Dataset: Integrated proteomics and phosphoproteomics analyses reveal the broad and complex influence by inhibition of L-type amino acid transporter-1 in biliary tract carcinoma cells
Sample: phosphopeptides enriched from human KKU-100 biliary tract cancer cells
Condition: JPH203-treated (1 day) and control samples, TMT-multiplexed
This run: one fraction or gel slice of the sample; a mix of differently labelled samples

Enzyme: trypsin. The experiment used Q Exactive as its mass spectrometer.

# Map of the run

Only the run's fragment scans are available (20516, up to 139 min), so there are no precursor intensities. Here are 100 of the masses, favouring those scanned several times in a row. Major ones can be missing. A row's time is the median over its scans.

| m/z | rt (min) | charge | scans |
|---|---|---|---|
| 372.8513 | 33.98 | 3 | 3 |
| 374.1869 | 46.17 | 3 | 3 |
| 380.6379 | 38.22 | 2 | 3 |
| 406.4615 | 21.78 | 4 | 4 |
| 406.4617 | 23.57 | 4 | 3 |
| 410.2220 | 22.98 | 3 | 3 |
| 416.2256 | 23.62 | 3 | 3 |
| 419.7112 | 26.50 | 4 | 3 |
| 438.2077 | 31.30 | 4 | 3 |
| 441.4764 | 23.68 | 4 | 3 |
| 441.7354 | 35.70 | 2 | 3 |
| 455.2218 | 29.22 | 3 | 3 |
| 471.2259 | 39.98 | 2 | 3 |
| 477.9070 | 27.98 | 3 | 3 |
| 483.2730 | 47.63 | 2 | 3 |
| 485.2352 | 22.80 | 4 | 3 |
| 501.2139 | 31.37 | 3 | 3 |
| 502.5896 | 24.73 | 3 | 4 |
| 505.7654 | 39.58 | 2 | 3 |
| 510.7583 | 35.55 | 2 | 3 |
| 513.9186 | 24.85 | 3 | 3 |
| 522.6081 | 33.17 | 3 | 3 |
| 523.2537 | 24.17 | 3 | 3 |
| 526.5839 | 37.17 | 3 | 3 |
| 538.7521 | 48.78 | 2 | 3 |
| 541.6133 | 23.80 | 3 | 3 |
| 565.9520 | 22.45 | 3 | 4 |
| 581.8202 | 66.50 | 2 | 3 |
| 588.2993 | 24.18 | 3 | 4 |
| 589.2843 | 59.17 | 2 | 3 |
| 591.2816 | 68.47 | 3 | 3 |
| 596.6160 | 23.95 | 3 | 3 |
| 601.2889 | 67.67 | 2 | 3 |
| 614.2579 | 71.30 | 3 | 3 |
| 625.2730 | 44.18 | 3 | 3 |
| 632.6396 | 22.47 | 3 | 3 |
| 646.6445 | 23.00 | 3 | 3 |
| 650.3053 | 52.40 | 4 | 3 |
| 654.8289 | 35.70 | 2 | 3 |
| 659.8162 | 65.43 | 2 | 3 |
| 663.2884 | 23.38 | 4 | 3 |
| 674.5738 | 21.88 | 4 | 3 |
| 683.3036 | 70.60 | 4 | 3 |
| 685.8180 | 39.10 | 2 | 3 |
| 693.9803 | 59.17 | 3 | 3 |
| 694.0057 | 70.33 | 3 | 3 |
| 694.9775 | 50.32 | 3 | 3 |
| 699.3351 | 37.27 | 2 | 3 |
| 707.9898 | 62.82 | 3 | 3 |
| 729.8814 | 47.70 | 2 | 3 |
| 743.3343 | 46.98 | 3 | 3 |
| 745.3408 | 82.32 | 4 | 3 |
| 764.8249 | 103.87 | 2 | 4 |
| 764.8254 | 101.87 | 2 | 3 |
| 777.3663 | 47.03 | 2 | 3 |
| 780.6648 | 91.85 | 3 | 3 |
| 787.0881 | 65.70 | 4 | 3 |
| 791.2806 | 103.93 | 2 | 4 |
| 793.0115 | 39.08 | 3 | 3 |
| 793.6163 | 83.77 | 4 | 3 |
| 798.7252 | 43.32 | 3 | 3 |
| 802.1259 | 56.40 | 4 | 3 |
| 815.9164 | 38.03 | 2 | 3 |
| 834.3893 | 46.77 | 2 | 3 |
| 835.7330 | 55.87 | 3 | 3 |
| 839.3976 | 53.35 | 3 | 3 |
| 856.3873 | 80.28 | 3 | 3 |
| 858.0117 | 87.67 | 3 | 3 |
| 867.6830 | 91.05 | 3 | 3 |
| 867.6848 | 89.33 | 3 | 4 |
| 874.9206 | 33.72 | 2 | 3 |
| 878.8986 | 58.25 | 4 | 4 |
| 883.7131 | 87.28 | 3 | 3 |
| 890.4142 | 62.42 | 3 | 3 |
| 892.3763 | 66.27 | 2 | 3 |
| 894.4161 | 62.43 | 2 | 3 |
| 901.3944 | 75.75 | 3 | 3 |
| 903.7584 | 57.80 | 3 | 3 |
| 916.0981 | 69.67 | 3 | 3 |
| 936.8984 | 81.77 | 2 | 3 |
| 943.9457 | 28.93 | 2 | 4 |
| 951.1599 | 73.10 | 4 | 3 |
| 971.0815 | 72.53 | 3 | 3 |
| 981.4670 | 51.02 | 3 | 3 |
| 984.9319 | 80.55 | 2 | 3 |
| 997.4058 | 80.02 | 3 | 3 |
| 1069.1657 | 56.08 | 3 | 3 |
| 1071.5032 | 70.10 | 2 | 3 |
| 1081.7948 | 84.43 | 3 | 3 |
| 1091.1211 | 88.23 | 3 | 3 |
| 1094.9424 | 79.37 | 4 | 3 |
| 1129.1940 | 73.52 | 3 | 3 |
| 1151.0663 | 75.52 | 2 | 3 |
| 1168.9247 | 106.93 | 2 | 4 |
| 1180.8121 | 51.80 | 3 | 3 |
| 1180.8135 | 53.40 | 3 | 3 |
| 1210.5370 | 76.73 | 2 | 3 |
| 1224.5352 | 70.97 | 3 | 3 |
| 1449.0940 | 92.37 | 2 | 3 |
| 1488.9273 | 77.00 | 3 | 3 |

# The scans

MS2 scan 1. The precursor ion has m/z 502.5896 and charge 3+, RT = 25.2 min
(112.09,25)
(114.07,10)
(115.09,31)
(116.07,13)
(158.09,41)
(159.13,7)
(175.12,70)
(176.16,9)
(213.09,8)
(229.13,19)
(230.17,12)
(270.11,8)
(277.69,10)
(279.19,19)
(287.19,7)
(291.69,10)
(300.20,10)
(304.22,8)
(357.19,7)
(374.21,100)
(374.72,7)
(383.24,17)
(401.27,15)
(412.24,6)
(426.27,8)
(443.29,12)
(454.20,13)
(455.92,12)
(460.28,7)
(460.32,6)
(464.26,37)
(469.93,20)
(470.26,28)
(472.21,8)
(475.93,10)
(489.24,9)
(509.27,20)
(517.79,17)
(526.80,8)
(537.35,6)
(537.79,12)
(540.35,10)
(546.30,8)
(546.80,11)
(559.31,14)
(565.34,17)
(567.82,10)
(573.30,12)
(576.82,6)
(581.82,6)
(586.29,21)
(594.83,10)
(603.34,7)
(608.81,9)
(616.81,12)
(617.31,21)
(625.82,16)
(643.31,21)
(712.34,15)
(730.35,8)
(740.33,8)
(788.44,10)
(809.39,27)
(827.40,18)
Match: [+229.1629]-GRRPS[+79.9663]GPDGAAR
Chance of being right: 99%
From: Polyhomeotic-like protein 3 (PHC3, Q8NDX5)
Fragment annotation:
(112.09,25) R-NH3 immonium
(114.07,10) ?
(115.09,31) ?
(116.07,13) ?
(158.09,41) y1-NH3
(159.13,7) ?
(175.12,70) y1
(176.16,9) ?
(213.09,8) int PD
(229.13,19) y2-NH3
(230.17,12) whole tag
(270.11,8) int GPD
(277.69,10) ?
(279.19,19) ?
(287.19,7) b1
(291.69,10) b3-NH3²⁺
(300.20,10) b3²⁺
(304.22,8) ?
(357.19,7) y4-NH3
(374.21,100) y4
(374.72,7) ?
(383.24,17) b5-H3PO4²⁺
(401.27,15) ?
(412.24,6) ?
(426.27,8) b2-NH3
(443.29,12) b2
(454.20,13) ?
(455.92,12) ?
(460.28,7) b7-H3PO4²⁺
(460.32,6) ?
(464.26,37) ?
(469.93,20) precursor-H3PO4³⁺
(470.26,28) precursor-H3PO4³⁺ iso1
(472.21,8) y5-NH3
(475.93,10) ?
(489.24,9) y5
(509.27,20) ?
(517.79,17) b8-H3PO4²⁺
(526.80,8) ?
(537.35,6) ?
(537.79,12) ?
(540.35,10) ?
(546.30,8) b9-H3PO4²⁺
(546.80,11) ?
(559.31,14) ?
(565.34,17) ?
(567.82,10) ?
(573.30,12) ?
(576.82,6) ?
(581.82,6) b10-H3PO4²⁺
(586.29,21) y6
(594.83,10) ?
(603.34,7) ?
(608.81,9) ?
(616.81,12) ?
(617.31,21) ?
(625.82,16) ?
(643.31,21) y7
(712.34,15) y8-H3PO4
(730.35,8) ?
(740.33,8) ?
(788.44,10) ?
(809.39,27) y9-H3PO4
(827.40,18) ?

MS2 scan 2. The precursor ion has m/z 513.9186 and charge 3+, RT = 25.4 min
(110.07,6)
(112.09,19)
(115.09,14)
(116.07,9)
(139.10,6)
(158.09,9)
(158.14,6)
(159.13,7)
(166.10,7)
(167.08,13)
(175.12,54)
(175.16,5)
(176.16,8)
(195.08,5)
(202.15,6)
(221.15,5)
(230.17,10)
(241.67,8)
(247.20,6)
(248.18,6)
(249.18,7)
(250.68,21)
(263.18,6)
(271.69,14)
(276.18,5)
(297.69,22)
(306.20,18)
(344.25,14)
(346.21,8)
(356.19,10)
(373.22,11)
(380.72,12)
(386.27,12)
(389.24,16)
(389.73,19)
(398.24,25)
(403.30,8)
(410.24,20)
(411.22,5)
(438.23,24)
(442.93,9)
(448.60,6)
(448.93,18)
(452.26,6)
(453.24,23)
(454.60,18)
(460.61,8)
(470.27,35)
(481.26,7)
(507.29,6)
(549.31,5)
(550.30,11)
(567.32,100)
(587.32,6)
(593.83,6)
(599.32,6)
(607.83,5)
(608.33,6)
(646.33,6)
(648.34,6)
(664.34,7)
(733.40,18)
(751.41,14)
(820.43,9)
Match: [+229.1629]-RRS[+79.9663]PS[+79.9663]PPPTR
Chance of being right: 99%
From: Serine/arginine repetitive matrix protein 1 (SRRM1, Q8IYB3)
Fragment annotation:
(110.07,6) ?
(112.09,19) R-NH3 immonium
(115.09,14) ?
(116.07,9) ?
(139.10,6) ?
(158.09,9) y1-NH3
(158.14,6) ?
(159.13,7) ?
(166.10,7) ?
(167.08,13) ?
(175.12,54) y1
(175.16,5) ?
(176.16,8) ?
(195.08,5) ?
(202.15,6) ?
(221.15,5) ?
(230.17,10) whole tag
(241.67,8) ?
(247.20,6) ?
(248.18,6) ?
(249.18,7) ?
(250.68,21) ?
(263.18,6) b2-NH3²⁺
(271.69,14) b2²⁺
(276.18,5) ?
(297.69,22) ?
(306.20,18) b3-H3PO4²⁺
(344.25,14) ?
(346.21,8) ?
(356.19,10) y3-NH3
(373.22,11) y3
(380.72,12) ?
(386.27,12) b1
(389.24,16) ?
(389.73,19) ?
(398.24,25) ?
(403.30,8) ?
(410.24,20) ?
(411.22,5) ?
(438.23,24) b5-H3PO4²⁺
(442.93,9) ?
(448.60,6) ?
(448.93,18) ?
(452.26,6) y4-H2O
(453.24,23) y4-NH3
(454.60,18) ?
(460.61,8) ?
(470.27,35) y4
(481.26,7) precursor-H3PO4³⁺
(507.29,6) ?
(549.31,5) y5-H2O
(550.30,11) y5-NH3
(567.32,100) y5
(587.32,6) ?
(593.83,6) ?
(599.32,6) ?
(607.83,5) ?
(608.33,6) ?
(646.33,6) ?
(648.34,6) ?
(664.34,7) ?
(733.40,18) y7-H3PO4
(751.41,14) ?
(820.43,9) ?

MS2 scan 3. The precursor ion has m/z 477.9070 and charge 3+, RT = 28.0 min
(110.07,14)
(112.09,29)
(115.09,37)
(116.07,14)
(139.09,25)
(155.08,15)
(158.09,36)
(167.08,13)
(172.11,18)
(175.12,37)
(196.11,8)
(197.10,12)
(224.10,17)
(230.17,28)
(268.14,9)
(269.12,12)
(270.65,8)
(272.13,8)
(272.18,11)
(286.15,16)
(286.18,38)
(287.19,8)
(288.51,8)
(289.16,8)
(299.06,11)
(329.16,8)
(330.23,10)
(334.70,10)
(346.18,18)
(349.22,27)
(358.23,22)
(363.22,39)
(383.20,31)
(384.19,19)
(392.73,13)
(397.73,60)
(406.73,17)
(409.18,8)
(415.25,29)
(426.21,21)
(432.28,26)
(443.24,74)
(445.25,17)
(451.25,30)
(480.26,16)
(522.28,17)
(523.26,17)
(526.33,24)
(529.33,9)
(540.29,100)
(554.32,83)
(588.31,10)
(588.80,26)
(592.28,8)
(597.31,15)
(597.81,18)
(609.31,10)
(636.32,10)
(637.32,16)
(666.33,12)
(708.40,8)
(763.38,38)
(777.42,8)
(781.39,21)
Match: [+229.1629]-GAGRPGS[+79.9663]PPGGGR
Chance of being right: 99%
From: Cytochrome P450 27C1 (CYP27C1, Q4G0S4)
Fragment annotation:
(110.07,14) ?
(112.09,29) R-NH3 immonium
(115.09,37) ?
(116.07,14) ?
(139.09,25) ?
(155.08,15) int PG
(158.09,36) y1-NH3
(167.08,13) ?
(172.11,18) ?
(175.12,37) y1
(196.11,8) ?
(197.10,12) ?
(224.10,17) ?
(230.17,28) whole tag
(268.14,9) ?
(269.12,12) int PGGG
(270.65,8) y6²⁺
(272.13,8) y3-NH3
(272.18,11) ?
(286.15,16) ?
(286.18,38) b4²⁺
(287.19,8) b1
(288.51,8) ?
(289.16,8) y3
(299.06,11) ?
(329.16,8) y4-NH3
(330.23,10) a2
(334.70,10) b5²⁺
(346.18,18) y4
(349.22,27) ?
(358.23,22) b2
(363.22,39) b6²⁺
(383.20,31) ?
(384.19,19) ?
(392.73,13) ?
(397.73,60) b7-H3PO4²⁺
(406.73,17) ?
(409.18,8) ?
(415.25,29) b3
(426.21,21) y5-NH3
(432.28,26) ?
(443.24,74) y5
(445.25,17) precursor-H3PO4³⁺
(451.25,30) ?
(480.26,16) ?
(522.28,17) ?
(523.26,17) y6-NH3
(526.33,24) ?
(529.33,9) ?
(540.29,100) y6
(554.32,83) b4-NH3
(588.31,10) ?
(588.80,26) ?
(592.28,8) ?
(597.31,15) ?
(597.81,18) ?
(609.31,10) y7-H3PO4
(636.32,10) ?
(637.32,16) ?
(666.33,12) y8-H3PO4
(708.40,8) b6-NH3
(763.38,38) y9-H3PO4
(777.42,8) ?
(781.39,21) ?

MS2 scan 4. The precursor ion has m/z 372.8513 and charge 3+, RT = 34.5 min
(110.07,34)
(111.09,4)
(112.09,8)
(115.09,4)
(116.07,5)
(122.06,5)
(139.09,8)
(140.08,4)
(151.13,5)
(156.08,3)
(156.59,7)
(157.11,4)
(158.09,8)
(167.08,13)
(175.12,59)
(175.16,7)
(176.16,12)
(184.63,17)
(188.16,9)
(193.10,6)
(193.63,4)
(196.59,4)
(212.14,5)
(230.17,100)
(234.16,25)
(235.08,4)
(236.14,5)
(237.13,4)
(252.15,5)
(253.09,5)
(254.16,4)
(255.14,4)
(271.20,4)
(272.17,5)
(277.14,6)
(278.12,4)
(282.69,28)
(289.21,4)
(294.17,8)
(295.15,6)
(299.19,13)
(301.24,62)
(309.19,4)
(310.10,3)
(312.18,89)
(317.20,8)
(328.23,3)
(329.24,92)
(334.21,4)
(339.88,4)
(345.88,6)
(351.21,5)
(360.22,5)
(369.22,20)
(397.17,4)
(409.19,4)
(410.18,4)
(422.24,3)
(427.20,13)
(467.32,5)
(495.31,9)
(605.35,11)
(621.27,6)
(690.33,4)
Match: [+229.1629]-VPS[+79.9663]PDHR
Chance of being right: 99%
From: Pre-mRNA-splicing factor 38A (PRPF38A, Q8NAV1)
Fragment annotation:
(110.07,34) H immonium
(111.09,4) ?
(112.09,8) R-NH3 immonium
(115.09,4) ?
(116.07,5) ?
(122.06,5) ?
(139.09,8) ?
(140.08,4) ?
(151.13,5) ?
(156.08,3) ?
(156.59,7) y2²⁺
(157.11,4) y1-H2O
(158.09,8) y1-NH3
(167.08,13) ?
(175.12,59) y1
(175.16,7) ?
(176.16,12) ?
(184.63,17) ?
(188.16,9) ?
(193.10,6) ?
(193.63,4) ?
(196.59,4) ?
(212.14,5) ?
(230.17,100) whole tag
(234.16,25) ?
(235.08,4) ?
(236.14,5) ?
(237.13,4) ?
(252.15,5) ?
(253.09,5) int DH
(254.16,4) ?
(255.14,4) ?
(271.20,4) ?
(272.17,5) ?
(277.14,6) ?
(278.12,4) ?
(282.69,28) ?
(289.21,4) ?
(294.17,8) y2-H2O
(295.15,6) y2-NH3
(299.19,13) ?
(301.24,62) a1
(309.19,4) ?
(310.10,3) ?
(312.18,89) y2
(317.20,8) ?
(328.23,3) ?
(329.24,92) b1
(334.21,4) ?
(339.88,4) ?
(345.88,6) ?
(351.21,5) ?
(360.22,5) ?
(369.22,20) ?
(397.17,4) ?
(409.19,4) y3-H2O
(410.18,4) y3-NH3
(422.24,3) ?
(427.20,13) y3
(467.32,5) ?
(495.31,9) b3-H3PO4
(605.35,11) ?
(621.27,6) ?
(690.33,4) ?

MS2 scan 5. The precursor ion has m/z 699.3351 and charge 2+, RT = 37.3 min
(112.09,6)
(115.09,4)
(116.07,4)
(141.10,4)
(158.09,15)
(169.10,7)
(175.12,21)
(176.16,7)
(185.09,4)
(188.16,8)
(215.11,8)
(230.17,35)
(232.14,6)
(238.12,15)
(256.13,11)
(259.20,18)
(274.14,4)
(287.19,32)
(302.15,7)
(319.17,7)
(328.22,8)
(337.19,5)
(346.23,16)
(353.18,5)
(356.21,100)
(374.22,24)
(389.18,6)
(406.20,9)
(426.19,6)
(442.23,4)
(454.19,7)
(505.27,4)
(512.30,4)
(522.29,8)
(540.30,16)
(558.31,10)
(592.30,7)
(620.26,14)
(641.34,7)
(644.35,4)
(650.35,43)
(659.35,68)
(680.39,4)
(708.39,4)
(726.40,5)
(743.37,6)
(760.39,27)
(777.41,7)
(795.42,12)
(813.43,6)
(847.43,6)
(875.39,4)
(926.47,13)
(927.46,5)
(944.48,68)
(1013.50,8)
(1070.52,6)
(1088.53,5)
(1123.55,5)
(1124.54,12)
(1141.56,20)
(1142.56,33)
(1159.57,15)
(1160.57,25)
Match: [+229.1629]-GS[+79.9663]PSPASVSSGR
Chance of being right: 99%
From: Serine/threonine-protein kinase A-Raf (ARAF, P10398)
Fragment annotation:
(112.09,6) R-NH3 immonium
(115.09,4) ?
(116.07,4) ?
(141.10,4) int PA-CO
(158.09,15) y1-NH3
(169.10,7) int PA
(175.12,21) y1
(176.16,7) ?
(185.09,4) int PS
(188.16,8) ?
(215.11,8) y2-NH3
(230.17,35) whole tag
(232.14,6) y2
(238.12,15) int SPA-H2O
(256.13,11) int SPA
(259.20,18) a1
(274.14,4) int SVS
(287.19,32) b1
(302.15,7) y3-NH3
(319.17,7) y3
(328.22,8) ?
(337.19,5) ?
(346.23,16) ?
(353.18,5) int PSPA
(356.21,100) b2-H3PO4
(374.22,24) ?
(389.18,6) y4-NH3
(406.20,9) y4
(426.19,6) a2
(442.23,4) int PASVS
(454.19,7) b2
(505.27,4) y5
(512.30,4) ?
(522.29,8) ?
(540.30,16) b4-H3PO4
(558.31,10) ?
(592.30,7) y6
(620.26,14) b4-H2O
(641.34,7) ?
(644.35,4) ?
(650.35,43) precursor-H3PO4²⁺
(659.35,68) ?
(680.39,4) ?
(708.39,4) b6-H3PO4
(726.40,5) ?
(743.37,6) y8-NH3
(760.39,27) y8
(777.41,7) ?
(795.42,12) b7-H3PO4
(813.43,6) ?
(847.43,6) y9
(875.39,4) b7-H2O
(926.47,13) y10-H2O
(927.46,5) y10-NH3
(944.48,68) y10
(1013.50,8) y11-H3PO4
(1070.52,6) ?
(1088.53,5) ?
(1123.55,5) ?
(1124.54,12) ?
(1141.56,20) ?
(1142.56,33) ?
(1159.57,15) ?
(1160.57,25) ?

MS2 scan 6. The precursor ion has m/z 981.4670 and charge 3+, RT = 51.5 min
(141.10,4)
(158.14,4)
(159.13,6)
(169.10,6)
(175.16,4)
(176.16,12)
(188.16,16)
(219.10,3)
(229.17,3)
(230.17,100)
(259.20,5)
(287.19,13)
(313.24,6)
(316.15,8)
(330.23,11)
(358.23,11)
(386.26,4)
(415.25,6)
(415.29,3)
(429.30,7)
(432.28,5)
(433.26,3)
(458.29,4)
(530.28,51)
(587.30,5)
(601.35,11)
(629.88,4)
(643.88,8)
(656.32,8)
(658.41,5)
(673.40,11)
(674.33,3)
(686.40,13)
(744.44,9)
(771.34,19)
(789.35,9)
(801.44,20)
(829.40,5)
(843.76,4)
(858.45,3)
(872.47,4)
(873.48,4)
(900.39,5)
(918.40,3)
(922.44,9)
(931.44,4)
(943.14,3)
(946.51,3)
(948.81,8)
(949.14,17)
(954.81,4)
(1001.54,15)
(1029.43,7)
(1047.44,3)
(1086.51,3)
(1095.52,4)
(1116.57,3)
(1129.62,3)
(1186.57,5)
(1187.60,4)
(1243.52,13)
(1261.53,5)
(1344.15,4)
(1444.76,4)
Match: [+229.1629]-GAGDGS[+79.9663]DEEVDGK[+229.1629]ADGAEAK[+229.1629]PAE
Chance of being right: 99%
From: Myosin-9 (MYH9, P35579)
Fragment annotation:
(141.10,4) int PA-CO
(158.14,4) ?
(159.13,6) ?
(169.10,6) int PA
(175.16,4) ?
(176.16,12) ?
(188.16,16) ?
(219.10,3) y2
(229.17,3) ?
(230.17,100) whole tag
(259.20,5) a1
(287.19,13) b1
(313.24,6) ?
(316.15,8) y3
(330.23,11) a2
(358.23,11) b2
(386.26,4) ?
(415.25,6) b3
(415.29,3) int GK[+229.1629]
(429.30,7) int K[+229.1629]A
(432.28,5) ?
(433.26,3) ?
(458.29,4) ?
(530.28,51) b4
(587.30,5) b5
(601.35,11) int DGK[+229.1629]A
(629.88,4) ?
(643.88,8) ?
(656.32,8) b6-H3PO4
(658.41,5) ?
(673.40,11) y4
(674.33,3) ?
(686.40,13) ?
(744.44,9) y5
(771.34,19) b7-H3PO4
(789.35,9) ?
(801.44,20) y12²⁺
(829.40,5) b13-H3PO4²⁺
(843.76,4) ?
(858.45,3) ?
(872.47,4) ?
(873.48,4) y6
(900.39,5) b8-H3PO4
(918.40,3) ?
(922.44,9) b15-H3PO4²⁺
(931.44,4) ?
(943.14,3) ?
(946.51,3) ?
(948.81,8) precursor-H3PO4³⁺
(949.14,17) precursor-H3PO4³⁺ iso1
(954.81,4) ?
(1001.54,15) y8
(1029.43,7) b9-H3PO4
(1047.44,3) ?
(1086.51,3) b19-H3PO4²⁺
(1095.52,4) ?
(1116.57,3) y9
(1129.62,3) ?
(1186.57,5) ?
(1187.60,4) y10
(1243.52,13) b11-H3PO4
(1261.53,5) ?
(1344.15,4) ?
(1444.76,4) ?

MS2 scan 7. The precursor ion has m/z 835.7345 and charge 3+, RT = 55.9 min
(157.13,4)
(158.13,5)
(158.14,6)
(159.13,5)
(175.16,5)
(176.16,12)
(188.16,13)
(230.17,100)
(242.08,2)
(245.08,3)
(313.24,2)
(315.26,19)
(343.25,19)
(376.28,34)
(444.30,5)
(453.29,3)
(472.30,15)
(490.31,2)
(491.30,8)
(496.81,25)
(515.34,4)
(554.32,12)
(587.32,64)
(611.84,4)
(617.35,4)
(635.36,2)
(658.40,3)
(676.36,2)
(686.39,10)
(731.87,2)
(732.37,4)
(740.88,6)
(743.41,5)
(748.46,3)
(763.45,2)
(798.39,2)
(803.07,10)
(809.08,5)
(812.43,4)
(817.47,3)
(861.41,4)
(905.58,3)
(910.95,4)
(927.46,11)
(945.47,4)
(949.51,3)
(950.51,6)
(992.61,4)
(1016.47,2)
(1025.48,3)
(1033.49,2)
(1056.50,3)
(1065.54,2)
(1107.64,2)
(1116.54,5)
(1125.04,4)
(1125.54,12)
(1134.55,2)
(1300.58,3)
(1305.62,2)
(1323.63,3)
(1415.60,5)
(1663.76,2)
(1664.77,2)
Match: [+229.1629]-IEDVGS[+79.9663]DEEDDSGK[+229.1629]DK[+229.1629]
Chance of being right: 99%
From: Heat shock protein HSP 90-beta (HSP90AB1, P08238) (or a close relative)
Fragment annotation:
(157.13,4) ?
(158.13,5) ?
(158.14,6) ?
(159.13,5) ?
(175.16,5) ?
(176.16,12) ?
(188.16,13) ?
(230.17,100) whole tag
(242.08,2) ?
(245.08,3) int ED
(313.24,2) ?
(315.26,19) a1
(343.25,19) b1
(376.28,34) y1
(444.30,5) a2
(453.29,3) y4²⁺
(472.30,15) b2
(490.31,2) ?
(491.30,8) y2
(496.81,25) y5²⁺
(515.34,4) ?
(554.32,12) y6²⁺
(587.32,64) b3
(611.84,4) y7²⁺
(617.35,4) int DSGK[+229.1629]
(635.36,2) ?
(658.40,3) a4
(676.36,2) y8²⁺
(686.39,10) b4
(731.87,2) y9-H2O²⁺
(732.37,4) y9-NH3²⁺
(740.88,6) y9²⁺
(743.41,5) b5
(748.46,3) ?
(763.45,2) ?
(798.39,2) y10²⁺
(803.07,10) precursor-H3PO4³⁺
(809.08,5) ?
(812.43,4) b6-H3PO4
(817.47,3) ?
(861.41,4) y12-H3PO4²⁺
(905.58,3) y4
(910.95,4) y13-H3PO4²⁺
(927.46,11) b7-H3PO4
(945.47,4) ?
(949.51,3) ?
(950.51,6) ?
(992.61,4) y5
(1016.47,2) b15-H3PO4²⁺
(1025.48,3) ?
(1033.49,2) ?
(1056.50,3) b8-H3PO4
(1065.54,2) ?
(1107.64,2) y6
(1116.54,5) ?
(1125.04,4) ?
(1125.54,12) ?
(1134.55,2) ?
(1300.58,3) b10-H3PO4
(1305.62,2) ?
(1323.63,3) ?
(1415.60,5) b11-H3PO4
(1663.76,2) ?
(1664.77,2) ?

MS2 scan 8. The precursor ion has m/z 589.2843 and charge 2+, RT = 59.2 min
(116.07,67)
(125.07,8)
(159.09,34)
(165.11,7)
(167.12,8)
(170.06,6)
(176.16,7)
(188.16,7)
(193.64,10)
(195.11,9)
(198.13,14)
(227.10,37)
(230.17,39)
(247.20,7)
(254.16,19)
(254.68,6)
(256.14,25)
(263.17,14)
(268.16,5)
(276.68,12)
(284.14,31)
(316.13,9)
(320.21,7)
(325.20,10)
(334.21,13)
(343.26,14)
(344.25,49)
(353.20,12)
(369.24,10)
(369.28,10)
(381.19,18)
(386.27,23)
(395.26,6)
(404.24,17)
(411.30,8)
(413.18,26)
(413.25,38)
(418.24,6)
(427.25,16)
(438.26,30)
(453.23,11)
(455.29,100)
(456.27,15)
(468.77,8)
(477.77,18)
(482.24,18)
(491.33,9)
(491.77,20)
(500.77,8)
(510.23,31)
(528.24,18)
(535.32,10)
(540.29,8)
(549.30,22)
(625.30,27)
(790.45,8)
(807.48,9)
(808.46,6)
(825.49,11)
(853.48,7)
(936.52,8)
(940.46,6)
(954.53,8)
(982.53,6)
Match: [+229.1629]-RS[+79.9663]PPWEP
Chance of being right: 99%
From: Set1/Ash2 histone methyltransferase complex subunit ASH2 (ASH2L, Q9UBL3)
Fragment annotation:
(116.07,67) y1
(125.07,8) ?
(159.09,34) W immonium
(165.11,7) ?
(167.12,8) ?
(170.06,6) ?
(176.16,7) ?
(188.16,7) ?
(193.64,10) ?
(195.11,9) ?
(198.13,14) ?
(227.10,37) y2-H2O
(230.17,39) whole tag
(247.20,7) ?
(254.16,19) ?
(254.68,6) ?
(256.14,25) ?
(263.17,14) ?
(268.16,5) ?
(276.68,12) ?
(284.14,31) ?
(316.13,9) ?
(320.21,7) ?
(325.20,10) b4-H3PO4²⁺
(334.21,13) ?
(343.26,14) ?
(344.25,49) ?
(353.20,12) ?
(369.24,10) ?
(369.28,10) ?
(381.19,18) int PPW
(386.27,23) b1
(395.26,6) ?
(404.24,17) ?
(411.30,8) ?
(413.18,26) y3-H2O
(413.25,38) ?
(418.24,6) b5-H3PO4²⁺
(427.25,16) ?
(438.26,30) ?
(453.23,11) ?
(455.29,100) b2-H3PO4
(456.27,15) ?
(468.77,8) ?
(477.77,18) ?
(482.24,18) ?
(491.33,9) ?
(491.77,20) ?
(500.77,8) ?
(510.23,31) y4-H2O
(528.24,18) y4
(535.32,10) ?
(540.29,8) precursor-H3PO4²⁺
(549.30,22) ?
(625.30,27) y5
(790.45,8) ?
(807.48,9) ?
(808.46,6) ?
(825.49,11) ?
(853.48,7) ?
(936.52,8) ?
(940.46,6) ?
(954.53,8) ?
(982.53,6) ?

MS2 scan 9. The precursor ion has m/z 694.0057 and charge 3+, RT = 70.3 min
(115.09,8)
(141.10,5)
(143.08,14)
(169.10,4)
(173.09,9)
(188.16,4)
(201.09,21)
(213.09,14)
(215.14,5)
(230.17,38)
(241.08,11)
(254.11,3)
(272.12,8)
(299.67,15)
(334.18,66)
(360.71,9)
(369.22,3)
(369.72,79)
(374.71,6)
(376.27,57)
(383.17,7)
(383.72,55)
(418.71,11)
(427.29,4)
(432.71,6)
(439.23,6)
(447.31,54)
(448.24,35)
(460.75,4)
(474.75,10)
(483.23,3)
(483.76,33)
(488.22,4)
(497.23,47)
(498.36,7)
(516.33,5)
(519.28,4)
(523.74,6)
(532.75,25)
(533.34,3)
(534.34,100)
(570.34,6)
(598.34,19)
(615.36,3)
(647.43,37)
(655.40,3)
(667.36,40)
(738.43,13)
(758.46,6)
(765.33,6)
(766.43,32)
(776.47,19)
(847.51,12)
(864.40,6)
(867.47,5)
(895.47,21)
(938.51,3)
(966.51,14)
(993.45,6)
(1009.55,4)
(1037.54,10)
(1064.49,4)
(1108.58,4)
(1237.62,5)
Match: [+42.0106]-S[+79.9663]EK[+229.1629]S[+79.9663]VEAAAELSAK[+229.1629]
Chance of being right: 99%
From: Parathymosin (PTMS, P20962)
Fragment annotation:
(115.09,8) int AA-CO
(141.10,5) ?
(143.08,14) int AA
(169.10,4) ?
(173.09,9) int EA-CO
(188.16,4) ?
(201.09,21) int EA
(213.09,14) ?
(215.14,5) ?
(230.17,38) whole tag
(241.08,11) b2-H3PO4
(254.11,3) int EAA-H2O
(272.12,8) int EAA
(299.67,15) b3-H3PO4²⁺
(334.18,66) ?
(360.71,9) ?
(369.22,3) ?
(369.72,79) ?
(374.71,6) ?
(376.27,57) y1
(383.17,7) b4-H3PO4²⁺
(383.72,55) ?
(418.71,11) ?
(427.29,4) ?
(432.71,6) b5-H3PO4²⁺
(439.23,6) ?
(447.31,54) y2
(448.24,35) ?
(460.75,4) ?
(474.75,10) ?
(483.23,3) ?
(483.76,33) ?
(488.22,4) ?
(497.23,47) b6-H3PO4²⁺
(498.36,7) ?
(516.33,5) y3-H2O
(519.28,4) ?
(523.74,6) ?
(532.75,25) b7-H3PO4²⁺
(533.34,3) ?
(534.34,100) y3
(570.34,6) ?
(598.34,19) b3-H3PO4
(615.36,3) ?
(647.43,37) y4
(655.40,3) ?
(667.36,40) ?
(738.43,13) ?
(758.46,6) y5-H2O
(765.33,6) b4-H3PO4
(766.43,32) ?
(776.47,19) y5
(847.51,12) y6
(864.40,6) b5-H3PO4
(867.47,5) ?
(895.47,21) ?
(938.51,3) ?
(966.51,14) ?
(993.45,6) b6-H3PO4
(1009.55,4) ?
(1037.54,10) ?
(1064.49,4) b7-H3PO4
(1108.58,4) ?
(1237.62,5) ?

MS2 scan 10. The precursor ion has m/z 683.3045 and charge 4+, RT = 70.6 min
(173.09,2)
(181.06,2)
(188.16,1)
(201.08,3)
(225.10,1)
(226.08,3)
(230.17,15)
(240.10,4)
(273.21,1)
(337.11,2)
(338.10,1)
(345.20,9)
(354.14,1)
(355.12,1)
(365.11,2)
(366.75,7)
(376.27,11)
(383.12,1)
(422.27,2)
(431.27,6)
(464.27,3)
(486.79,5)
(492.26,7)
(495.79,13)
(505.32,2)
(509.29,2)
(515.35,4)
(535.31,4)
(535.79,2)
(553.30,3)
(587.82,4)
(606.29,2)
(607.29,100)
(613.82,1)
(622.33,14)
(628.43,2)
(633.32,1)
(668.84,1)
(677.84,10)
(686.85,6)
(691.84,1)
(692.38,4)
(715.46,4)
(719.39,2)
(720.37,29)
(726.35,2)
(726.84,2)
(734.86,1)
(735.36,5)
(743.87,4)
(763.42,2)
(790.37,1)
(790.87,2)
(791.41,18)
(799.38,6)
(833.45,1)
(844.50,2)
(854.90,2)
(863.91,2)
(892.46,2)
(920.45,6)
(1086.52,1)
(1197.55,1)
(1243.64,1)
Match: [+229.1629]-DFDIAEQNES[+79.9663]S[+79.9663]DEESLRK[+229.1629]
Chance of being right: 99%
From: DnaJ homolog subfamily C member 1 (DNAJC1, Q96KC8)
Fragment annotation:
(173.09,2) int AE-CO
(181.06,2) ?
(188.16,1) ?
(201.08,3) int AE
(225.10,1) ?
(226.08,3) ?
(230.17,15) whole tag
(240.10,4) ?
(273.21,1) ?
(337.11,2) ?
(338.10,1) ?
(345.20,9) b1
(354.14,1) ?
(355.12,1) ?
(365.11,2) ?
(366.75,7) y4²⁺
(376.27,11) y1
(383.12,1) ?
(422.27,2) y5-H2O²⁺
(431.27,6) y5²⁺
(464.27,3) a2
(486.79,5) y6-H2O²⁺
(492.26,7) b2
(495.79,13) y6²⁺
(505.32,2) ?
(509.29,2) ?
(515.35,4) y2-NH3
(535.31,4) ?
(535.79,2) ?
(553.30,3) y7²⁺
(587.82,4) y8-H3PO4²⁺
(606.29,2) ?
(607.29,100) b3
(613.82,1) ?
(622.33,14) ?
(628.43,2) y3-NH3
(633.32,1) ?
(668.84,1) ?
(677.84,10) ?
(686.85,6) ?
(691.84,1) ?
(692.38,4) a4
(715.46,4) y4-NH3
(719.39,2) ?
(720.37,29) b4
(726.35,2) ?
(726.84,2) ?
(734.86,1) ?
(735.36,5) ?
(743.87,4) ?
(763.42,2) a5
(790.37,1) ?
(790.87,2) ?
(791.41,18) b5
(799.38,6) ?
(833.45,1) ?
(844.50,2) y5-NH3
(854.90,2) ?
(863.91,2) ?
(892.46,2) a6
(920.45,6) b6
(1086.52,1) ?
(1197.55,1) ?
(1243.64,1) ?

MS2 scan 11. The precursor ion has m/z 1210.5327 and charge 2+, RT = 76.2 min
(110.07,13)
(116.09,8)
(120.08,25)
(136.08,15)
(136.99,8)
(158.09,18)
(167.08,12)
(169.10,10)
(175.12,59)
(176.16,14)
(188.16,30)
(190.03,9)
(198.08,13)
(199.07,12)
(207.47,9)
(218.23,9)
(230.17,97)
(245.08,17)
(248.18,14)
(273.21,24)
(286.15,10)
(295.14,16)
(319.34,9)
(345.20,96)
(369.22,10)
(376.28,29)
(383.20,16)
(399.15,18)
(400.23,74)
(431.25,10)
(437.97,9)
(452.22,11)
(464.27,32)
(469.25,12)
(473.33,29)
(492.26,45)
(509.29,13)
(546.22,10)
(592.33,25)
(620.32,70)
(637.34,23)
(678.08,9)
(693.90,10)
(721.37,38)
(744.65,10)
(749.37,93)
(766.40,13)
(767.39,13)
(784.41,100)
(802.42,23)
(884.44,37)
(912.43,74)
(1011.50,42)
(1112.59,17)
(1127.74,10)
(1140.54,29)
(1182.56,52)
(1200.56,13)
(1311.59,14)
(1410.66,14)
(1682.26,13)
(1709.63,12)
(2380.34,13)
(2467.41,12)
Match: [+229.1629]-DFQEYVEPGEDFPAS[+79.9663]PQR
Chance of being right: 99%
From: Cytoplasmic dynein 1 light intermediate chain 1 (DYNC1LI1, Q9Y6G9)
Fragment annotation:
(110.07,13) ?
(116.09,8) ?
(120.08,25) F immonium
(136.08,15) Y immonium
(136.99,8) ?
(158.09,18) y1-NH3
(167.08,12) ?
(169.10,10) int PA
(175.12,59) y1
(176.16,14) ?
(188.16,30) ?
(190.03,9) ?
(198.08,13) ?
(199.07,12) ?
(207.47,9) ?
(218.23,9) ?
(230.17,97) whole tag
(245.08,17) int ED
(248.18,14) ?
(273.21,24) ?
(286.15,10) y2-NH3
(295.14,16) ?
(319.34,9) ?
(345.20,96) b1
(369.22,10) ?
(376.28,29) ?
(383.20,16) y3-NH3
(399.15,18) int PGED
(400.23,74) y3
(431.25,10) ?
(437.97,9) ?
(452.22,11) ?
(464.27,32) a2
(469.25,12) y4-H3PO4
(473.33,29) ?
(492.26,45) b2
(509.29,13) ?
(546.22,10) int PGEDF
(592.33,25) a3
(620.32,70) b3
(637.34,23) y6-H3PO4
(678.08,9) ?
(693.90,10) ?
(721.37,38) a4
(744.65,10) ?
(749.37,93) b4
(766.40,13) ?
(767.39,13) ?
(784.41,100) y7-H3PO4
(802.42,23) ?
(884.44,37) a5
(912.43,74) b5
(1011.50,42) b6
(1112.59,17) ?
(1127.74,10) ?
(1140.54,29) b7
(1182.56,52) y11-H3PO4
(1200.56,13) ?
(1311.59,14) y12-H3PO4
(1410.66,14) y13-H3PO4
(1682.26,13) ?
(1709.63,12) ?
(2380.34,13) ?
(2467.41,12) ?

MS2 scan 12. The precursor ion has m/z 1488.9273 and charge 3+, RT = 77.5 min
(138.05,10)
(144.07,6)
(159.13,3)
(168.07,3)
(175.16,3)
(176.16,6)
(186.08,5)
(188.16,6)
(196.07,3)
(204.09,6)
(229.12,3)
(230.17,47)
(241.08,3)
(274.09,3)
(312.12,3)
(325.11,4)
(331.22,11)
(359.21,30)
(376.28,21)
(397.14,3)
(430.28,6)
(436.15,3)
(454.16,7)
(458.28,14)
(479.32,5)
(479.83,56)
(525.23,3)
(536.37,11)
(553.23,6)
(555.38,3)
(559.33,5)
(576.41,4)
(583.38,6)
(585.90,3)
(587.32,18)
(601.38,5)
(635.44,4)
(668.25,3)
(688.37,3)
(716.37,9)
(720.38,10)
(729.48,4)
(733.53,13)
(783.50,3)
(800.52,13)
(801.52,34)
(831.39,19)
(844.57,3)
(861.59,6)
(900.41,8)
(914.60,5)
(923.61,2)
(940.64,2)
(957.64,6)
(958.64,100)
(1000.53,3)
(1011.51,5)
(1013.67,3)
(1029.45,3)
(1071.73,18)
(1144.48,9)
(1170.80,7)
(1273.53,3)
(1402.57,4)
Match: [+229.1629]-EVEEDS[+79.9663]EDEEM[+15.9949]S[+79.9663]EDEEDDS[+79.9663]S[+79.9663]GEEVVIPQK[+229.1629]K[+229.1629]
Chance of being right: 95%
From: Nucleolin (NCL, P19338)
Fragment annotation:
(138.05,10) ?
(144.07,6) ?
(159.13,3) ?
(168.07,3) ?
(175.16,3) ?
(176.16,6) ?
(186.08,5) ?
(188.16,6) ?
(196.07,3) ?
(204.09,6) ?
(229.12,3) int VE
(230.17,47) whole tag
(241.08,3) ?
(274.09,3) ?
(312.12,3) ?
(325.11,4) ?
(331.22,11) a1
(359.21,30) b1
(376.28,21) y1
(397.14,3) ?
(430.28,6) a2
(436.15,3) ?
(454.16,7) ?
(458.28,14) b2
(479.32,5) ?
(479.83,56) y4²⁺
(525.23,3) ?
(536.37,11) y5²⁺
(553.23,6) ?
(555.38,3) ?
(559.33,5) a3
(576.41,4) ?
(583.38,6) int PQK[+229.1629]
(585.90,3) y6²⁺
(587.32,18) b3
(601.38,5) ?
(635.44,4) y7²⁺
(668.25,3) ?
(688.37,3) a4
(716.37,9) b4
(720.38,10) ?
(729.48,4) ?
(733.53,13) y2
(783.50,3) ?
(800.52,13) ?
(801.52,34) ?
(831.39,19) b5
(844.57,3) y3-NH3
(861.59,6) y3
(900.41,8) b6-H3PO4
(914.60,5) ?
(923.61,2) ?
(940.64,2) y4-H2O
(957.64,6) ?
(958.64,100) y4
(1000.53,3) ?
(1011.51,5) ?
(1013.67,3) ?
(1029.45,3) b7-H3PO4
(1071.73,18) y5
(1144.48,9) b8-H3PO4
(1170.80,7) y6
(1273.53,3) b9-H3PO4
(1402.57,4) b10-H3PO4

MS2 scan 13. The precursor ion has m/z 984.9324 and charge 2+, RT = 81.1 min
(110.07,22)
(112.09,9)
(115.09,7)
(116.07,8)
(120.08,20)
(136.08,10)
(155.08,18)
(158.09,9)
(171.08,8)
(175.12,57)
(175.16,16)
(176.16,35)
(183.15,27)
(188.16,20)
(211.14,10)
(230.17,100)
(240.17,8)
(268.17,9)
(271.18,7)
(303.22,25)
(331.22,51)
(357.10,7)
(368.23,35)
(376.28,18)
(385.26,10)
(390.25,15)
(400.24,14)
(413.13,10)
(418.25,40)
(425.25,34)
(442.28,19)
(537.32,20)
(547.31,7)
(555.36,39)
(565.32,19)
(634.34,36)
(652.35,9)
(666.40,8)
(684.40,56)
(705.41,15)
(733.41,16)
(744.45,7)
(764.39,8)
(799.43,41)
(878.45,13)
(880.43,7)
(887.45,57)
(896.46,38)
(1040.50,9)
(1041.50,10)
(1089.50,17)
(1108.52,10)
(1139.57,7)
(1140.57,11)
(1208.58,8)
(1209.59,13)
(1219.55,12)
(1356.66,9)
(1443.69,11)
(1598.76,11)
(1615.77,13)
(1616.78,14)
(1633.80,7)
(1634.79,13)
Match: [+229.1629]-TSFS[+79.9663]VGS[+79.9663]DDELGPIR
Chance of being right: 99%
From: Rho GTPase-activating protein 35 (ARHGAP35, Q9NRY4)
Fragment annotation:
(110.07,22) ?
(112.09,9) R-NH3 immonium
(115.09,7) ?
(116.07,8) ?
(120.08,20) F immonium
(136.08,10) ?
(155.08,18) int GP
(158.09,9) y1-NH3
(171.08,8) ?
(175.12,57) y1
(175.16,16) ?
(176.16,35) ?
(183.15,27) int PI-CO
(188.16,20) ?
(211.14,10) int PI
(230.17,100) whole tag
(240.17,8) ?
(268.17,9) int LGP
(271.18,7) y2-NH3
(303.22,25) a1
(331.22,51) b1
(357.10,7) ?
(368.23,35) y3-NH3
(376.28,18) ?
(385.26,10) y3
(390.25,15) a2
(400.24,14) b2-H2O
(413.13,10) ?
(418.25,40) b2
(425.25,34) y4-NH3
(442.28,19) y4
(537.32,20) a3
(547.31,7) b3-H2O
(555.36,39) y5
(565.32,19) b3
(634.34,36) b4-H3PO4
(652.35,9) ?
(666.40,8) y6-H2O
(684.40,56) y6
(705.41,15) ?
(733.41,16) b5-H3PO4
(744.45,7) ?
(764.39,8) ?
(799.43,41) y7
(878.45,13) ?
(880.43,7) ?
(887.45,57) ?
(896.46,38) ?
(1040.50,9) y10-H3PO4
(1041.50,10) y10-H3PO4 iso1
(1089.50,17) ?
(1108.52,10) ?
(1139.57,7) y11-H3PO4
(1140.57,11) ?
(1208.58,8) ?
(1209.59,13) ?
(1219.55,12) ?
(1356.66,9) ?
(1443.69,11) ?
(1598.76,11) ?
(1615.77,13) ?
(1616.78,14) ?
(1633.80,7) ?
(1634.79,13) ?

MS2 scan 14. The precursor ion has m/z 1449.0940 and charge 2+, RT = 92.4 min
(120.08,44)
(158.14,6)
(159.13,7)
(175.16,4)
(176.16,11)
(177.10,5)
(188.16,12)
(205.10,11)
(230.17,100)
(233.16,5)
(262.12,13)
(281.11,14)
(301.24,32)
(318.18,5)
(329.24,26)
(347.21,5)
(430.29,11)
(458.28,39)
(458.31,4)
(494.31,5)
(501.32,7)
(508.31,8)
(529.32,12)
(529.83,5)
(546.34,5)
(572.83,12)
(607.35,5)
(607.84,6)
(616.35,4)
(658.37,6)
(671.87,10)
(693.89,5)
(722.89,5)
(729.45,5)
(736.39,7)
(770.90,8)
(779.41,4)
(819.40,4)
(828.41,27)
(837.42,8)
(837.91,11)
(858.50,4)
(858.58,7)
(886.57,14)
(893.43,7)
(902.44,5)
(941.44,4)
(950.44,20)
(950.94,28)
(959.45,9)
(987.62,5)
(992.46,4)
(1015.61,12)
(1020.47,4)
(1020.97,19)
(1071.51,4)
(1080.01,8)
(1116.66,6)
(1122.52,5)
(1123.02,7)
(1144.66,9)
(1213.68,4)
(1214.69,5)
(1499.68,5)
Match: [+229.1629]-VEAK[+229.1629]EES[+79.9663]EES[+79.9663]DEDM[+15.9949]GFGLFD
Chance of being right: 90%
From: Putative ribosomal protein uL10-like (RPLP0P6, Q8NHW5) (or a close relative)
Fragment annotation:
(120.08,44) F immonium
(158.14,6) ?
(159.13,7) ?
(175.16,4) ?
(176.16,11) ?
(177.10,5) ?
(188.16,12) ?
(205.10,11) ?
(230.17,100) whole tag
(233.16,5) ?
(262.12,13) int GFG
(281.11,14) y2
(301.24,32) a1
(318.18,5) int FGL
(329.24,26) b1
(347.21,5) ?
(430.29,11) a2
(458.28,39) b2
(458.31,4) ?
(494.31,5) ?
(501.32,7) a3
(508.31,8) ?
(529.32,12) b3
(529.83,5) ?
(546.34,5) ?
(572.83,12) ?
(607.35,5) ?
(607.84,6) ?
(616.35,4) int K[+229.1629]EE
(658.37,6) ?
(671.87,10) ?
(693.89,5) ?
(722.89,5) ?
(729.45,5) ?
(736.39,7) ?
(770.90,8) ?
(779.41,4) ?
(819.40,4) ?
(828.41,27) ?
(837.42,8) ?
(837.91,11) ?
(858.50,4) ?
(858.58,7) a4
(886.57,14) b4
(893.43,7) ?
(902.44,5) ?
(941.44,4) ?
(950.44,20) ?
(950.94,28) ?
(959.45,9) ?
(987.62,5) a5
(992.46,4) ?
(1015.61,12) b5
(1020.47,4) ?
(1020.97,19) ?
(1071.51,4) ?
(1080.01,8) ?
(1116.66,6) a6
(1122.52,5) ?
(1123.02,7) ?
(1144.66,9) b6
(1213.68,4) b7-H3PO4
(1214.69,5) b7-H3PO4 iso1
(1499.68,5) ?

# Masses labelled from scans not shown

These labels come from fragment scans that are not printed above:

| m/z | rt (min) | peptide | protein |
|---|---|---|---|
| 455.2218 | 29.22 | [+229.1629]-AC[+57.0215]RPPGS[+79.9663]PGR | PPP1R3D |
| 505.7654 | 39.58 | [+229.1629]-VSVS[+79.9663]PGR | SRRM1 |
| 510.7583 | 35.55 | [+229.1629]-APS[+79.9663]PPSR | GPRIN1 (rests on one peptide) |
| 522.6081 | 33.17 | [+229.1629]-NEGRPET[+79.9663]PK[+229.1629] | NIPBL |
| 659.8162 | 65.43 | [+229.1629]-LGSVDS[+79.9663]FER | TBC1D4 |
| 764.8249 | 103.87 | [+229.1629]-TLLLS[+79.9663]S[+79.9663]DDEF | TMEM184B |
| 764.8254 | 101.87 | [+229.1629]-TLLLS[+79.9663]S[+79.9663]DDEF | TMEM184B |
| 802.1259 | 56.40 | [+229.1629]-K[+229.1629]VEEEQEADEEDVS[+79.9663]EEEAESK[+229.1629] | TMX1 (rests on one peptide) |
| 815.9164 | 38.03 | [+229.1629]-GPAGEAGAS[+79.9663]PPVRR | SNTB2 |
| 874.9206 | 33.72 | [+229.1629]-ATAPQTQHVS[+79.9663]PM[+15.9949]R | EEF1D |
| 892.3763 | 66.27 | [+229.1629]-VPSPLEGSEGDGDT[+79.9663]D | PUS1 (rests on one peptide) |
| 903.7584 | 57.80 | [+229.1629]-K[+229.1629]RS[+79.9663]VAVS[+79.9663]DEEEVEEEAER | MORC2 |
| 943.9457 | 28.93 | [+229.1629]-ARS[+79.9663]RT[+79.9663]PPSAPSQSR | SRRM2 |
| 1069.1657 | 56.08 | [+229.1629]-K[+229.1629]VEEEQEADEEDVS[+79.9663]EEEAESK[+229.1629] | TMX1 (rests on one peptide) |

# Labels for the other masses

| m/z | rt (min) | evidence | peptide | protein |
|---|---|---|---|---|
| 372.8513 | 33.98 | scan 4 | [+229.1629]-VPS[+79.9663]PDHR | PRPF38A |
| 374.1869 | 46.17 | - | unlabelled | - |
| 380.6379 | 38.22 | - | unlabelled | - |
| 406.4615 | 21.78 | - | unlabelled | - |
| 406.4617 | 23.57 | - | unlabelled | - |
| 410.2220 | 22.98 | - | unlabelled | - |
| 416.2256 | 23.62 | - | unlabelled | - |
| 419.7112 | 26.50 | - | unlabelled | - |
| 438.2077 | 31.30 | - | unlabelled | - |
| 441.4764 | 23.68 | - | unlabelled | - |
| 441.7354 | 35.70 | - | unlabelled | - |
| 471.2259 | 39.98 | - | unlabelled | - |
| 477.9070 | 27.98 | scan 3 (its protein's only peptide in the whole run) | [+229.1629]-GAGRPGS[+79.9663]PPGGGR | CYP27C1 (rests on one peptide) |
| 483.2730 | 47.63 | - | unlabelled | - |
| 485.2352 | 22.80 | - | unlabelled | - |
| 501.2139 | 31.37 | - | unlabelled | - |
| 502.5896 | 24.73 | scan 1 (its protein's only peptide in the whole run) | [+229.1629]-GRRPS[+79.9663]GPDGAAR | PHC3 (rests on one peptide) |
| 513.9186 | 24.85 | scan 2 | [+229.1629]-RRS[+79.9663]PS[+79.9663]PPPTR | SRRM1 |
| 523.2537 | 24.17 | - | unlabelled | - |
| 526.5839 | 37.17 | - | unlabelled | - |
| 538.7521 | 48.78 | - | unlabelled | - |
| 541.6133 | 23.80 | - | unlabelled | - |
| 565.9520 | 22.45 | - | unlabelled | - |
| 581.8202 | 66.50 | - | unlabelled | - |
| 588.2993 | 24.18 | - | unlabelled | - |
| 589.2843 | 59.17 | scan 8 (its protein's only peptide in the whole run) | [+229.1629]-RS[+79.9663]PPWEP | ASH2L (rests on one peptide) |
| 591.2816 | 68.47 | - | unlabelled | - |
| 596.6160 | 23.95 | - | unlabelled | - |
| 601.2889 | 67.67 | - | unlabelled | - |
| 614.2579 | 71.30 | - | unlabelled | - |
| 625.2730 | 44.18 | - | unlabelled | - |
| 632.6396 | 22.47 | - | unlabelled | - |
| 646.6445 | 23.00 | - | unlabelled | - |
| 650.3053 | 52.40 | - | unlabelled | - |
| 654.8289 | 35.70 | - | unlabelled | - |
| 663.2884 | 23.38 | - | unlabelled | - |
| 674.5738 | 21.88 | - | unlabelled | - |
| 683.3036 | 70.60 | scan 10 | [+229.1629]-DFDIAEQNES[+79.9663]S[+79.9663]DEESLRK[+229.1629] | DNAJC1 |
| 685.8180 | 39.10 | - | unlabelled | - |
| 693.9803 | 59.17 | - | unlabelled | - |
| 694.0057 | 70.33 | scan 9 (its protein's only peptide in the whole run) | [+42.0106]-S[+79.9663]EK[+229.1629]S[+79.9663]VEAAAELSAK[+229.1629] | PTMS (rests on one peptide) |
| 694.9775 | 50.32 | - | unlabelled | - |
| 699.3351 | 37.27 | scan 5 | [+229.1629]-GS[+79.9663]PSPASVSSGR | ARAF |
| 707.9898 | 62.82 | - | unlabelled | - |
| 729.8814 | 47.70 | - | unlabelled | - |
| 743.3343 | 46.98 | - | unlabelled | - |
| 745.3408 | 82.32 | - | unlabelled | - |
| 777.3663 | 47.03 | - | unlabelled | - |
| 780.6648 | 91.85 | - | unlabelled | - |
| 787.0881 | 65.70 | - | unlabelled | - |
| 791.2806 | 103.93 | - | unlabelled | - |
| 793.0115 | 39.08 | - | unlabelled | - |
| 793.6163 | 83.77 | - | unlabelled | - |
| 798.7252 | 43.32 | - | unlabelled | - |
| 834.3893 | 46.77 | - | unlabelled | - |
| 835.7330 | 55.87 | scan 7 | [+229.1629]-IEDVGS[+79.9663]DEEDDSGK[+229.1629]DK[+229.1629] | HSP90AB1 (or a close relative) |
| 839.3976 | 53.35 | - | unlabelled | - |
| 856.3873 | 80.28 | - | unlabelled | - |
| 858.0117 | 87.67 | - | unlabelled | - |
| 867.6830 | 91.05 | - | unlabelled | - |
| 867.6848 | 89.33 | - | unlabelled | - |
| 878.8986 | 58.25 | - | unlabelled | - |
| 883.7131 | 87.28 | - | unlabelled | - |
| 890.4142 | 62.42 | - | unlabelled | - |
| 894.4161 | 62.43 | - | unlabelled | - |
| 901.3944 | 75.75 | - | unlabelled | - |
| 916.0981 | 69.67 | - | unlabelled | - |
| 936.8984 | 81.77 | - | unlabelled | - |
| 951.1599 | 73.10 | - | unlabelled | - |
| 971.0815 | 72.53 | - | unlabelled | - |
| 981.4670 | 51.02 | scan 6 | [+229.1629]-GAGDGS[+79.9663]DEEVDGK[+229.1629]ADGAEAK[+229.1629]PAE | MYH9 |
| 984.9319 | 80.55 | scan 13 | [+229.1629]-TSFS[+79.9663]VGS[+79.9663]DDELGPIR | ARHGAP35 |
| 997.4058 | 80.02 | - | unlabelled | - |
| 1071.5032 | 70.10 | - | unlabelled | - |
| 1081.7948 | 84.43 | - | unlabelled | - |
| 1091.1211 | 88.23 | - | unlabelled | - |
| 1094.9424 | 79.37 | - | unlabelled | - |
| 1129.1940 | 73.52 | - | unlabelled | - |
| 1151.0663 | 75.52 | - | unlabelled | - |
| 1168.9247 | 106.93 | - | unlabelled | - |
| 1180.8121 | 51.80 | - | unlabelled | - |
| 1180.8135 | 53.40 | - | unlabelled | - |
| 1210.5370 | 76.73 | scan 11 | [+229.1629]-DFQEYVEPGEDFPAS[+79.9663]PQR | DYNC1LI1 |
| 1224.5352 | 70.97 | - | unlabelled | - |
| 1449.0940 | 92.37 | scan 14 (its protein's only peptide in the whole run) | [+229.1629]-VEAK[+229.1629]EES[+79.9663]EES[+79.9663]DEDM[+15.9949]GFGLFD | RPLP0P6 (or a close relative) (rests on one peptide) |
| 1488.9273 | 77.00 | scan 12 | [+229.1629]-EVEEDS[+79.9663]EDEEM[+15.9949]S[+79.9663]EDEEDDS[+79.9663]S[+79.9663]GEEVVIPQK[+229.1629]K[+229.1629] | NCL |

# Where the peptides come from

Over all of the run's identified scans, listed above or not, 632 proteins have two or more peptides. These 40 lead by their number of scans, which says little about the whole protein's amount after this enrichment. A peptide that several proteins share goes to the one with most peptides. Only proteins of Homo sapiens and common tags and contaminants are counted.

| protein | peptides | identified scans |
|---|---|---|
| Serine/arginine repetitive matrix protein 2 (SRRM2, Q9UQ35) | 79 | 299 |
| Cofilin-1 (CFL1, P23528) | 2 | 147 |
| Serine/arginine repetitive matrix protein 1 (SRRM1, Q8IYB3) | 22 | 103 |
| RNA-binding motif protein, X chromosome (RBMX, P38159) | 7 | 63 |
| Large ribosomal subunit protein P2 (RPLP2, P05387) (or a close relative) | 3 | 58 |
| Nucleolin (NCL, P19338) | 6 | 49 |
| Bcl-2-associated transcription factor 1 (BCLAF1, Q9NYF8) | 17 | 40 |
| Nuclear ubiquitous casein and cyclin-dependent kinase substrate 1 (NUCKS1, Q9H1E3) | 11 | 39 |
| Transformer-2 protein homolog alpha (TRA2A, Q13595) | 3 | 38 |
| DNA replication licensing factor MCM3 (MCM3, P25205) | 3 | 37 |
| Microtubule-associated protein 1B (MAP1B, P46821) | 10 | 36 |
| Lamina-associated polypeptide 2, isoforms beta/gamma (TMPO, P42167) | 7 | 34 |
| Eukaryotic translation initiation factor 2 subunit 2 (EIF2S2, P20042) | 2 | 33 |
| Ras GTPase-activating protein-binding protein 1 (G3BP1, Q13283) | 3 | 30 |
| Heterogeneous nuclear ribonucleoprotein A1 (HNRNPA1, P09651) (or a close relative) | 5 | 28 |
| Zinc finger CCCH domain-containing protein 13 (ZC3H13, Q5T200) | 18 | 27 |
| Myosin-9 (MYH9, P35579) | 7 | 27 |
| Prelamin-A/C (LMNA, P02545) | 7 | 25 |
| TP53-binding protein 1 (TP53BP1, Q12888) | 10 | 24 |
| Sequestosome-1 (SQSTM1, Q13501) | 4 | 24 |
| Plasma membrane calcium-transporting ATPase 1 (ATP2B1, P20020) | 3 | 24 |
| Eukaryotic translation initiation factor 4B (EIF4B, P23588) | 7 | 23 |
| Heat shock protein HSP 90-alpha (HSP90AA1, P07900) | 7 | 22 |
| DNA topoisomerase 2-alpha (TOP2A, P11388) | 8 | 21 |
| Splicing factor 3B subunit 1 (SF3B1, O75533) | 8 | 21 |
| Keratin, type II cytoskeletal 8 (KRT8, P05787) | 8 | 21 |
| Protein PML (PML, P29590) | 7 | 21 |
| Isoform 9 of 3',5'-cyclic-AMP phosphodiesterase 4D (PDE4D, Q08499-10) | 3 | 21 |
| Thyroid hormone receptor-associated protein 3 (THRAP3, Q9Y2W1) | 8 | 20 |
| Heat shock protein HSP 90-beta (HSP90AB1, P08238) | 7 | 20 |
| 17S U2 SnRNP complex component HTATSF1 (HTATSF1, O43719) | 7 | 20 |
| Elongation factor 1-delta (EEF1D, P29692) | 5 | 20 |
| Nucleophosmin (NPM1, P06748) | 10 | 19 |
| Apoptotic chromatin condensation inducer in the nucleus (ACIN1, Q9UKV3) | 7 | 19 |
| Serine/arginine-rich splicing factor 1 (SRSF1, Q07955) | 4 | 19 |
| CTP synthase 1 (CTPS1, P17812) | 3 | 19 |
| Protein SON (SON, P18583) | 8 | 18 |
| Neuroblast differentiation-associated protein AHNAK (AHNAK, Q09666) | 5 | 18 |
| Beta-2-syntrophin (SNTB2, Q13425) | 3 | 18 |
| 182 kDa tankyrase-1-binding protein (TNKS1BP1, Q9C0C2) | 9 | 17 |